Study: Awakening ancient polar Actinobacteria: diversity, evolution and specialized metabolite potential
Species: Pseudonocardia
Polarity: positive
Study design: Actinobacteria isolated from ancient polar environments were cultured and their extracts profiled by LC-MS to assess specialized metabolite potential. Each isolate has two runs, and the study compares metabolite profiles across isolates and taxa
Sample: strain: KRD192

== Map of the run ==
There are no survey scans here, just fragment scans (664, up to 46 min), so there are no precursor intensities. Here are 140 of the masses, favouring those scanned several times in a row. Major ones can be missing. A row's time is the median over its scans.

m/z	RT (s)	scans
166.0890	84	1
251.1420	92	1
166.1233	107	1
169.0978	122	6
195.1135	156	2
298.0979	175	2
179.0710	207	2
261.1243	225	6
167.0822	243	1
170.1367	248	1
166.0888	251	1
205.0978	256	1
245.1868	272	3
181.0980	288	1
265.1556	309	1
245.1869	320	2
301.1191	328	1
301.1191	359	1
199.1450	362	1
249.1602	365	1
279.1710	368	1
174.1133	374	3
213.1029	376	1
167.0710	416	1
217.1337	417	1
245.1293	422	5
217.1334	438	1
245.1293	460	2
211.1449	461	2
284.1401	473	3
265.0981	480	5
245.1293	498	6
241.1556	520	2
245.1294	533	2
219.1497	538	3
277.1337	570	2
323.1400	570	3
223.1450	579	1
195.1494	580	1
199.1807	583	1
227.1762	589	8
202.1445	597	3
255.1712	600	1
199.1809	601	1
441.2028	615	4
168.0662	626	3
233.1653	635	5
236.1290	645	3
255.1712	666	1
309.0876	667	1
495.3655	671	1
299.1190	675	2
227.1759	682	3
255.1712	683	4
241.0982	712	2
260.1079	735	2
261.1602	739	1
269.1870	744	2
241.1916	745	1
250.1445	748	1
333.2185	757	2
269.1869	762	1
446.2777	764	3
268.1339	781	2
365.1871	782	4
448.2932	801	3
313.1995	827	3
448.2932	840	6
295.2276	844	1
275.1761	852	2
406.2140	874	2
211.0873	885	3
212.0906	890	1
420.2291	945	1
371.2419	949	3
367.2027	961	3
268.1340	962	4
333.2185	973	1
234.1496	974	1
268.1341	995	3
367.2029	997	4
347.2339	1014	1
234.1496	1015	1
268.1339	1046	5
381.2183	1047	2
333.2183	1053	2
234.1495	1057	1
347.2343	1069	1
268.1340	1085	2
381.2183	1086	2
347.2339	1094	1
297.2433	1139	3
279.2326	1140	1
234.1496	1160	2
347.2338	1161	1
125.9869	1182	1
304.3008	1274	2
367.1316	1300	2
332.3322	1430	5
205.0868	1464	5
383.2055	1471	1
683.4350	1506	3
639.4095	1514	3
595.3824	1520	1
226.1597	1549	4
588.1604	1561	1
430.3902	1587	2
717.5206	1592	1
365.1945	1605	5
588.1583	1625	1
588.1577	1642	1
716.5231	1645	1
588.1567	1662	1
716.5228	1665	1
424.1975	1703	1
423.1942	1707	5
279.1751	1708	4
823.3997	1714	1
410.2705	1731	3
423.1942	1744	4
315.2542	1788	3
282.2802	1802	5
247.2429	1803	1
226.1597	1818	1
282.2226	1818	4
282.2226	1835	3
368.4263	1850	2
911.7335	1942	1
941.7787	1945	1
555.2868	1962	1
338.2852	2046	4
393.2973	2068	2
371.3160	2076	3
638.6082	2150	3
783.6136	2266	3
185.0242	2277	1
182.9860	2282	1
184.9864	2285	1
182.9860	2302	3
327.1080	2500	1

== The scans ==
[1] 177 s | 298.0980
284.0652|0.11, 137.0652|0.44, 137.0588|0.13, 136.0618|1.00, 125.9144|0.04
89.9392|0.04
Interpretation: [M+H]+ of C11H15N5O3S, probably 5'-methylthioadenosine, CSCC1OC(n2cnc3c(N)ncnc32)C(O)C1O. This scan alone may not settle the call.
Peak formulas, by exact mass: 136.0618 C5H6N5+ protonated adenine; 137.0588 C6H7N3O+•
Candidates for C11H15N5O3S [M+H]+, with the chance of each: 5'-methylthioadenosine, CSCC1OC(n2cnc3c(N)ncnc32)C(O)C1O 0.89; not listed 0.11

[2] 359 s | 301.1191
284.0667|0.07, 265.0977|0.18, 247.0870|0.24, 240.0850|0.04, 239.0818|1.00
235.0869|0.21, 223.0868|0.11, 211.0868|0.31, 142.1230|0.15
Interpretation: [M+H]+ of C16H16N2O4; best candidate, uncertain: 3,4,5-trihydroxy-1-(9H-pyrido[3,4-b]indol-1-yl)pentan-1-one, O=C(CC(O)C(O)CO)c1nccc2c1[nH]c1ccccc12. Class: Harmala alkaloids.
Peak formulas, by exact mass: 211.0868 C13H11N2O+ (C3H6O3 lost); 223.0868 C14H11N2O+ (C2H6O3 lost); 235.0869 C15H11N2O+; 239.0818 C14H11N2O2+ (C2H6O2 lost); 247.0870 C16H11N2O+ (3 H2O lost); 265.0977 C16H13N2O2+ (2 H2O lost)
Candidates for C16H16N2O4 [M+H]+, with the chance of each: 3,4,5-trihydroxy-1-(9H-pyrido[3,4-b]indol-1-yl)pentan-1-one, O=C(CC(O)C(O)CO)c1nccc2c1[nH]c1ccccc12 0.54; 3,4,5-trihydroxy-2-(9H-pyrido[3,4-b]indol-1-yl)pentanal, O=CC(c1nccc2c1[nH]c1ccccc12)C(O)C(O)CO 0.08; not listed 0.38

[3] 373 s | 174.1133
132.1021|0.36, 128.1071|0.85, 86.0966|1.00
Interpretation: [M+H]+ of C8H15NO3; a weak lead is N-acetyl-l-leucine, CC(=O)NC(CC(C)C)C(=O)O or something close to it. Class: Carboxylic acids and derivatives.
Peak formulas, by exact mass: 86.0966 C5H12N+ (C3H4O3 lost); 128.1071 C7H14NO+ (CH2O2 lost); 132.1021 C6H14NO2+ (C2H2O lost)

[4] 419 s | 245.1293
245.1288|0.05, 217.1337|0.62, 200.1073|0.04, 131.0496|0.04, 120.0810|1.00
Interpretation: cyclo(L-Phe-D-Pro), O=C1NC(Cc2ccccc2)C(=O)N2CCCC12 or a close isomer (C14H16N2O2, [M+H]+). Class: Carboxylic acids and derivatives.
Peak formulas, by exact mass: 120.0810 C8H10N+; 131.0496 C9H7O+; 200.1073 C13H14NO+ (CH3NO lost); 217.1337 C13H17N2O+ (CO lost); 245.1288 C14H17N2O2+ (precursor)

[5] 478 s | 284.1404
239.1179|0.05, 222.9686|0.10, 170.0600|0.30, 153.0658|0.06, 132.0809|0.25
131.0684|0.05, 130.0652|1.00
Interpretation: [M+H]+ of C16H17N3O2. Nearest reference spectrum cyclo(L-Trp-L-Pro), O=C1NC(Cc2c[nH]c3ccccc23)C(=O)N2CCCC12; the fit is partial, so an isomer is as likely.
Peak formulas, by exact mass: 130.0652 C9H8N+; 132.0809 C9H10N+; 153.0658 C7H9N2O2+; 170.0600 C11H8NO+; 239.1179 C15H15N2O+ (CH3NO lost)

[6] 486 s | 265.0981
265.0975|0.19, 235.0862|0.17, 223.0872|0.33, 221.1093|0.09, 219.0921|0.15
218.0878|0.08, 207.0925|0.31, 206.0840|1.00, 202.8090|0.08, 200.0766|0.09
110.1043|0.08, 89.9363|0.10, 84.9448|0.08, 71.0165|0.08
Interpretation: Likely formula C16H12N2O2 ([M+H]+, ion C16H13N2O2+).
Peak formulas, by exact mass: 206.0840 C14H10N2+•; 207.0925 C14H11N2+ (C2H2O2 lost); 219.0921 C15H11N2+ (CH2O2 lost); 223.0872 C14H11N2O+ (C2H2O lost); 235.0862 C15H11N2O+ (CH2O lost); 265.0975 C16H13N2O2+ (precursor)
Candidates for C16H12N2O2 [M+H]+, with the chance of each: Perlolyrine, OCc1ccc(-c2nccc3c2[nH]c2ccccc23)o1 0.16; not listed 0.84

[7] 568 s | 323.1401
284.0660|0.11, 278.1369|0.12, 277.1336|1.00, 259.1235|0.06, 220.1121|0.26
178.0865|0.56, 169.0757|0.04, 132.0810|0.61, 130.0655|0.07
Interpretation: Likely formula C19H18N2O3 ([M+H]+, ion C19H19N2O3+). Class: Carboxylic acids and derivatives.
Peak formulas, by exact mass: 130.0655 C9H8N+; 132.0810 C9H10N+; 169.0757 C11H9N2+; 178.0865 C10H12NO2+; 220.1121 C16H14N+; 259.1235 C18H15N2+ (CH2O2 + H2O lost); 277.1336 C18H17N2O+ (CH2O2 lost)

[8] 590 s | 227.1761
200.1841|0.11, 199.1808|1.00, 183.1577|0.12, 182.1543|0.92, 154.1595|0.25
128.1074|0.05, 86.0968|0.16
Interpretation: Likely formula C12H22N2O2 ([M+H]+, ion C12H23N2O2+). Class: Carboxylic acids and derivatives.
Peak formulas, by exact mass: 86.0968 C5H12N+; 128.1074 C7H14NO+ (C5H9NO lost); 154.1595 C10H20N+ (C2H3NO2 lost); 182.1543 C11H20NO+ (CH3NO lost); 199.1808 C11H23N2O+ (CO lost)
Candidates for C12H22N2O2 [M+H]+, with the chance of each: Cyclo(L-leucyl-leucyl), CC(C)CC1NC(=O)C(CC(C)C)NC1=O 0.28; Cyclo-(Leu-Ile), CCC(C)C1N=C(O)C(CC(C)C)N=C1O 0.14; cyclo(L-isoleucyl-isoleucyl), CCC(C)C1NC(=O)C(C(C)CC)NC1=O 0.07; not listed 0.51

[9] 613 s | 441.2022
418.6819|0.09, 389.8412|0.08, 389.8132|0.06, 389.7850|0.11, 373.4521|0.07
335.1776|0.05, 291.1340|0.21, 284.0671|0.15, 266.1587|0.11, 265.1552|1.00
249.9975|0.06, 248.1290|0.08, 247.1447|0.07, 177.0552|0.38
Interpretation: [M+H]+ of C24H28N2O6; best candidate, uncertain: Diferuloyl putrescine, COc1cc(C=CC(=O)NCCCCNC(=O)C=Cc2ccc(O)c(OC)c2)ccc1O. Class: Cinnamic acids and derivatives.
Peak formulas, by exact mass: 177.0552 C10H9O3+; 247.1447 C14H19N2O2+; 248.1290 C14H18NO3+; 265.1552 C14H21N2O3+; 291.1340 C15H19N2O4+
Candidates for C24H28N2O6 [M+H]+, with the chance of each: Diferuloyl putrescine, COc1cc(C=CC(=O)NCCCCNC(=O)C=Cc2ccc(O)c(OC)c2)ccc1O 0.54; COc1ccc(C=CC(=O)NCCCCNC(=O)C=Cc2ccc(OC)c(O)c2)cc1O 0.04; not listed 0.42

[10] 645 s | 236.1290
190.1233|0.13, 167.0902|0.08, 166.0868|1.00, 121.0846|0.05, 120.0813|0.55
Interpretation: [M+H]+ of Phe-C4:0 (C13H17NO3); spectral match. CCCC(=O)NC(Cc1ccccc1)C(=O)O.
Peak formulas, by exact mass: 120.0813 C8H10N+ phenylalanine immonium; 166.0868 C9H12NO2+ (*NC(Cc1ccccc1)C(=O)O); 190.1233 C12H16NO+ (CH2O2 lost)

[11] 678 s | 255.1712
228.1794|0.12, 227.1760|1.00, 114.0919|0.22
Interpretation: Likely formula C13H22N2O3 ([M+H]+, ion C13H23N2O3+).
Peak formulas, by exact mass: 114.0919 C6H12NO+; 227.1760 C12H23N2O2+ (CO lost)

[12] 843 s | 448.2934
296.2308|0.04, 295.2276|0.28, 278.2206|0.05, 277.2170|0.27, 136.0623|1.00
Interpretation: Likely formula C23H37N5O4 ([M+H]+, ion C23H38N5O4+).
Peak formulas, by exact mass: 136.0623 C5H6N5+; 277.2170 C18H29O2+; 295.2276 C18H31O3+

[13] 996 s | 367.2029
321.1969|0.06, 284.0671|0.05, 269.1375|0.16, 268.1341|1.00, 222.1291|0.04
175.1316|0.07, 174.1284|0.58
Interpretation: Likely formula C22H26N2O3 ([M+H]+, ion C22H27N2O3+). Class: Carboxylic acids and derivatives.
Peak formulas, by exact mass: 174.1284 C12H16N+; 222.1291 C16H16N+; 268.1341 C17H18NO2+ (C5H9NO lost); 321.1969 C21H25N2O+ (CH2O2 lost)
Candidates for C22H26N2O3 [M+H]+, with the chance of each: O=C(O)C(Cc1ccccc1)NC(Cc1ccccc1)C(=O)N1CCCC1 (in silico) 0.11; CC(C)C(N)C(=O)N1Cc2ccccc2CC1C(=O)OCc1ccccc1 0.05; not listed 0.84

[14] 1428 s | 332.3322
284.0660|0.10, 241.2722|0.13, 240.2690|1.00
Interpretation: [M]+ of C23H42N; probably Benzyl-dimethyl-tetradecylammonium, CCCCCCCCCCCCCC[N+](C)(C)Cc1ccccc1 or a near isomer. This scan alone may not settle the call.
Peak formulas, by exact mass: 240.2690 C16H34N+ (C7H8 lost)

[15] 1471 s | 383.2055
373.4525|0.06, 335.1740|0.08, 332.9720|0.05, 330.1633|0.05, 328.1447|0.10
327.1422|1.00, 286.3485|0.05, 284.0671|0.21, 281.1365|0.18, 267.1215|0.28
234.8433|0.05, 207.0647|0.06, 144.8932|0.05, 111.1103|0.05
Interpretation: [M+Na]+ of C18H32O7, probably Tributyl citrate, CCCCOC(=O)CC(O)(CC(=O)OCCCC)C(=O)OCCCC. Class: Carboxylic acids and derivatives. This scan alone may not settle the call.
Peak formulas, by exact mass: 207.0647 C11H11O4+; 267.1215 C12H20NaO5+; 281.1365 C13H22NaO5+; 327.1422 C14H24NaO7+ (C4H8 lost)
Candidates for C18H32O7 [M+Na]+, with the chance of each: Tributyl citrate, CCCCOC(=O)CC(O)(CC(=O)OCCCC)C(=O)OCCCC 0.78; C#CCOCCOCCOCCOCCOCCC(=O)OC(C)(C)C 0.03; not listed 0.19

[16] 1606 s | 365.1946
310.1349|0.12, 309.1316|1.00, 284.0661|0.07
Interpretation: Likely formula C18H30O6 ([M+Na]+, ion C18H30NaO6+).
Peak formulas, by exact mass: 309.1316 C14H22NaO6+ (C4H8 lost)
Candidates for C18H30O6 [M+Na]+, with the chance of each: tributyl (Z)-prop-1-ene-1,2,3-tricarboxylate, CCCCOC(=O)C=C(CC(=O)OCCCC)C(=O)OCCCC 0.32; tris(2-methylpropyl) (E)-prop-1-ene-1,2,3-tricarboxylate, CC(C)COC(=O)C=C(CC(=O)OCC(C)C)C(=O)OCC(C)C 0.08; tributyl cyclopropane-1,2,3-tricarboxylate, CCCCOC(=O)C1C(C(=O)OCCCC)C1C(=O)OCCCC 0.07; tris(2-methylpropyl) cyclopropane-1,2,3-tricarboxylate, CC(C)COC(=O)C1C(C(=O)OCC(C)C)C1C(=O)OCC(C)C 0.03; not listed 0.50

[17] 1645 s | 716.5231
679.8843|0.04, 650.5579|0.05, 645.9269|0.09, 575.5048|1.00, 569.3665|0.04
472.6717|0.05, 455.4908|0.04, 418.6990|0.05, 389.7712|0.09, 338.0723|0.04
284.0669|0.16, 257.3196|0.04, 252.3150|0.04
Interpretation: phosphatidylethanolamine; PE 34:2; C39H74NO8P; [M+H]+.
Peak formulas, by exact mass: 575.5048 C37H67O4+

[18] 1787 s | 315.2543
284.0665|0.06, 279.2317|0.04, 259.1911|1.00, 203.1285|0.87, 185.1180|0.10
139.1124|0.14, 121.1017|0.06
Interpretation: Level 2: Dibutyl sebacate | C18H34O4 | [M+H]+ | CCCCOC(=O)CCCCCCCCC(=O)OCCCC. Belongs to Fatty Acyls.
Peak formulas, by exact mass: 121.1017 C9H13+; 139.1124 C9H15O+; 185.1180 C10H17O3+; 203.1285 C10H19O4+; 259.1911 C14H27O4+ (*OC(=O)CCCCCCCCC(=O)OCCCC)

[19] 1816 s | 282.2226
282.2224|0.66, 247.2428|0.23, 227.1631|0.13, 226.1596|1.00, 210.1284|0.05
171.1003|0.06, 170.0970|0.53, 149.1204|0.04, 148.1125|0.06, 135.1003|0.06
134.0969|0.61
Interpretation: Likely formula C20H27N ([M+H]+, ion C20H28N+). Class: Benzene and substituted derivatives.
Peak formulas, by exact mass: 134.0969 C9H12N+; 148.1125 C10H14N+; 170.0970 C12H12N+; 210.1284 C15H16N+ (C5H12 lost); 226.1596 C16H20N+ (C4H8 lost); 282.2224 C20H28N+ (precursor)
Candidates for C20H27N [M+H]+, with the chance of each: DBDPA, CC(C)(C)c1ccc(Nc2ccc(C(C)(C)C)cc2)cc1 0.29; not listed 0.71

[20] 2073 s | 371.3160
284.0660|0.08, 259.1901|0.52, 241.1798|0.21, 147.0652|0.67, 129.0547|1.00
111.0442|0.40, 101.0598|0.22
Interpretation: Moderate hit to Di(2-ethylhexyl) adipate, CCCCC(CC)COC(=O)CCCCC(=O)OCC(CC)CCCC; C22H42O4 as [M+H]+. The formula is firmer than the structure. (Lipids and lipid-like molecules > Fatty Acyls).
Peak formulas, by exact mass: 101.0598 C5H9O2+; 111.0442 C6H7O2+; 129.0547 C6H9O3+; 147.0652 C6H11O4+; 241.1798 C14H25O3+; 259.1901 C14H27O4+

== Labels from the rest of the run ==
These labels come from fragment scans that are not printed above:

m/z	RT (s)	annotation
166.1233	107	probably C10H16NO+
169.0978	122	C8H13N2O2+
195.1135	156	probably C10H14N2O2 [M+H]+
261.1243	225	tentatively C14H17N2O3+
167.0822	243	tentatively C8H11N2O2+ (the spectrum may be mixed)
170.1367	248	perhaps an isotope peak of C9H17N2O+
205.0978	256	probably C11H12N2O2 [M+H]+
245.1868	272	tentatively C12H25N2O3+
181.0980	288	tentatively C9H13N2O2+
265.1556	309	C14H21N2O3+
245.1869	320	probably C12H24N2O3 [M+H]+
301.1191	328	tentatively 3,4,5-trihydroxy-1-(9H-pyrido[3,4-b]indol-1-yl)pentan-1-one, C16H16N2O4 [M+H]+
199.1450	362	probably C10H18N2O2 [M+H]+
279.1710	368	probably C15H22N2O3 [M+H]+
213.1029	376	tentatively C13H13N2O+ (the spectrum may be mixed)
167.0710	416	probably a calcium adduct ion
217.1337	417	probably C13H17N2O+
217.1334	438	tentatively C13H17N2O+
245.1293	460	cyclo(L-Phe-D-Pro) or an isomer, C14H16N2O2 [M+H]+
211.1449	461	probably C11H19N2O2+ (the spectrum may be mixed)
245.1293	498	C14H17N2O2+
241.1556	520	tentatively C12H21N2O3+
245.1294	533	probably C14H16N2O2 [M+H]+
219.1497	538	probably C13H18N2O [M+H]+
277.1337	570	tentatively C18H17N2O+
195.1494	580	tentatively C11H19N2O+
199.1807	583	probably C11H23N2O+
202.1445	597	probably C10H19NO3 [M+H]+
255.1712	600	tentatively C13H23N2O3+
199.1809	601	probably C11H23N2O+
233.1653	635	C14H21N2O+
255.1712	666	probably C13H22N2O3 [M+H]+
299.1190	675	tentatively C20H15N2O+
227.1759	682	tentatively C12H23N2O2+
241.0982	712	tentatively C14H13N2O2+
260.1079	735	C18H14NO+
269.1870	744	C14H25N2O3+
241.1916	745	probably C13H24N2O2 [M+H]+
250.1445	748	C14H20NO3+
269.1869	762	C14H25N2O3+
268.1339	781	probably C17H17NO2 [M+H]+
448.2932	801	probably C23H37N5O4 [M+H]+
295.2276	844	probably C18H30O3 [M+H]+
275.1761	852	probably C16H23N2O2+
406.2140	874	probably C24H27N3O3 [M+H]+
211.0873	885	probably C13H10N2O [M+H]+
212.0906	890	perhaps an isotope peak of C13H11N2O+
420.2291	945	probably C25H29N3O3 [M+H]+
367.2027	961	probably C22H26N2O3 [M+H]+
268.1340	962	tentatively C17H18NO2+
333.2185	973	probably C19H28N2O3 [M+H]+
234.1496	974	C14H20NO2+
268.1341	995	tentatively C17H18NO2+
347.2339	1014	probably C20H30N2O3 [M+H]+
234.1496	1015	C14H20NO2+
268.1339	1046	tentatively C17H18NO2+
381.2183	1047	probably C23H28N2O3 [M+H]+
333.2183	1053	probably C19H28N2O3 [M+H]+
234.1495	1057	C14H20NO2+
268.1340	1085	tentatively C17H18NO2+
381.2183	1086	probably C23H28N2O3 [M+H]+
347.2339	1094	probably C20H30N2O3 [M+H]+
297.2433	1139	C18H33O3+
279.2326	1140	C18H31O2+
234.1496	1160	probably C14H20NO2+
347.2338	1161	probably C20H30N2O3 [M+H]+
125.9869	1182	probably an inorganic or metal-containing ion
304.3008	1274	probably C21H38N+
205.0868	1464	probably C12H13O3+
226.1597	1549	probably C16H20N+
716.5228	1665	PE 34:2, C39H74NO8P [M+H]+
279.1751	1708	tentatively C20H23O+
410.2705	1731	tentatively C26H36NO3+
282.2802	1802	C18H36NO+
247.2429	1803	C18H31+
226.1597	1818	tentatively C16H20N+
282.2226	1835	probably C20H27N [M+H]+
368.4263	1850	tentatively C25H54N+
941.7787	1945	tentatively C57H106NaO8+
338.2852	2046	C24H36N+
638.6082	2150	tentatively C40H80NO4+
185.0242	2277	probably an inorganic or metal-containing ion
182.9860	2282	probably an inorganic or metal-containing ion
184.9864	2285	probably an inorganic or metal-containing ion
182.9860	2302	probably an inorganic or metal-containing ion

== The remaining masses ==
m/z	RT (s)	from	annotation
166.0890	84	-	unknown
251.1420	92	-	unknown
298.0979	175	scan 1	likely 5'-methylthioadenosine, C11H15N5O3S [M+H]+
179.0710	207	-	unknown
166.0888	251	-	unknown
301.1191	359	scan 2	tentatively 3,4,5-trihydroxy-1-(9H-pyrido[3,4-b]indol-1-yl)pentan-1-one, C16H16N2O4 [M+H]+
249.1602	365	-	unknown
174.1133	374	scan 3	tentatively N-acetyl-l-leucine or an isomer, C8H15NO3 [M+H]+
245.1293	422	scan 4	cyclo(L-Phe-D-Pro) or an isomer, C14H16N2O2 [M+H]+
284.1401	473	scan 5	tentatively cyclo(L-Trp-L-Pro) or an isomer, C16H17N3O2 [M+H]+
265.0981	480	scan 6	probably C16H12N2O2 [M+H]+
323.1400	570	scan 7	probably C19H18N2O3 [M+H]+
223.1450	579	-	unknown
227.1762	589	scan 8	probably C12H22N2O2 [M+H]+
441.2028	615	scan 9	tentatively Diferuloyl putrescine, C24H28N2O6 [M+H]+
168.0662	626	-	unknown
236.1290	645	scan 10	putatively Phe-C4:0, C13H17NO3 [M+H]+
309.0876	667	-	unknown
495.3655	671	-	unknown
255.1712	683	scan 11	probably C13H22N2O3 [M+H]+
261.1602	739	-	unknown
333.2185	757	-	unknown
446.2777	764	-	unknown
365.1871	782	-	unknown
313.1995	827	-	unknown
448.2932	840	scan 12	probably C23H37N5O4 [M+H]+
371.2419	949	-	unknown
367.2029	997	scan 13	probably C22H26N2O3 [M+H]+
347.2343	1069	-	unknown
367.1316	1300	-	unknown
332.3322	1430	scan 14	likely Benzyl-dimethyl-tetradecylammonium or an isomer, C23H42N [M]+, usually a lab contaminant
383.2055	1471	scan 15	likely Tributyl citrate, C18H32O7 [M+Na]+, usually a lab contaminant
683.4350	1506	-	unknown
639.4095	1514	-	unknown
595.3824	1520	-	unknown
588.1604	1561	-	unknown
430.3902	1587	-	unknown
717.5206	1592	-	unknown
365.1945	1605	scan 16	probably C18H30O6 [M+Na]+
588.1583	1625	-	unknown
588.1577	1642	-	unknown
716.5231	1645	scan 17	PE 34:2, C39H74NO8P [M+H]+
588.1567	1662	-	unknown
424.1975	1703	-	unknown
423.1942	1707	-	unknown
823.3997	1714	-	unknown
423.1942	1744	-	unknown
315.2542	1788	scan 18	putatively Dibutyl sebacate, C18H34O4 [M+H]+, usually a lab contaminant
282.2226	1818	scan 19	probably C20H27N [M+H]+
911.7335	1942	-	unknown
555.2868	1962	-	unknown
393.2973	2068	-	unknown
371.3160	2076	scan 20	tentatively Di(2-ethylhexyl) adipate or an isomer, C22H42O4 [M+H]+, usually a lab contaminant
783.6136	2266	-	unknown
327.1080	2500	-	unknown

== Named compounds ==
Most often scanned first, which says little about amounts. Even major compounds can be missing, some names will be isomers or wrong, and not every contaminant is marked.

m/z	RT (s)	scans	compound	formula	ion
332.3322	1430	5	likely Benzyl-dimethyl-tetradecylammonium or an isomer, usually a lab contaminant	C23H42N	[M]+
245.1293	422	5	cyclo(L-Phe-D-Pro) or an isomer	C14H16N2O2	[M+H]+
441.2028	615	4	tentatively Diferuloyl putrescine	C24H28N2O6	[M+H]+
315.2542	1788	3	putatively Dibutyl sebacate, usually a lab contaminant	C18H34O4	[M+H]+
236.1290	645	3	putatively Phe-C4:0	C13H17NO3	[M+H]+
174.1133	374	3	tentatively N-acetyl-l-leucine or an isomer	C8H15NO3	[M+H]+
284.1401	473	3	tentatively cyclo(L-Trp-L-Pro) or an isomer	C16H17N3O2	[M+H]+
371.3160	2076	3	tentatively Di(2-ethylhexyl) adipate or an isomer, usually a lab contaminant	C22H42O4	[M+H]+
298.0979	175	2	likely 5'-methylthioadenosine	C11H15N5O3S	[M+H]+
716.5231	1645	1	PE 34:2	C39H74NO8P	[M+H]+
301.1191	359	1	tentatively 3,4,5-trihydroxy-1-(9H-pyrido[3,4-b]indol-1-yl)pentan-1-one	C16H16N2O4	[M+H]+
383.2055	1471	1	likely Tributyl citrate, usually a lab contaminant	C18H32O7	[M+Na]+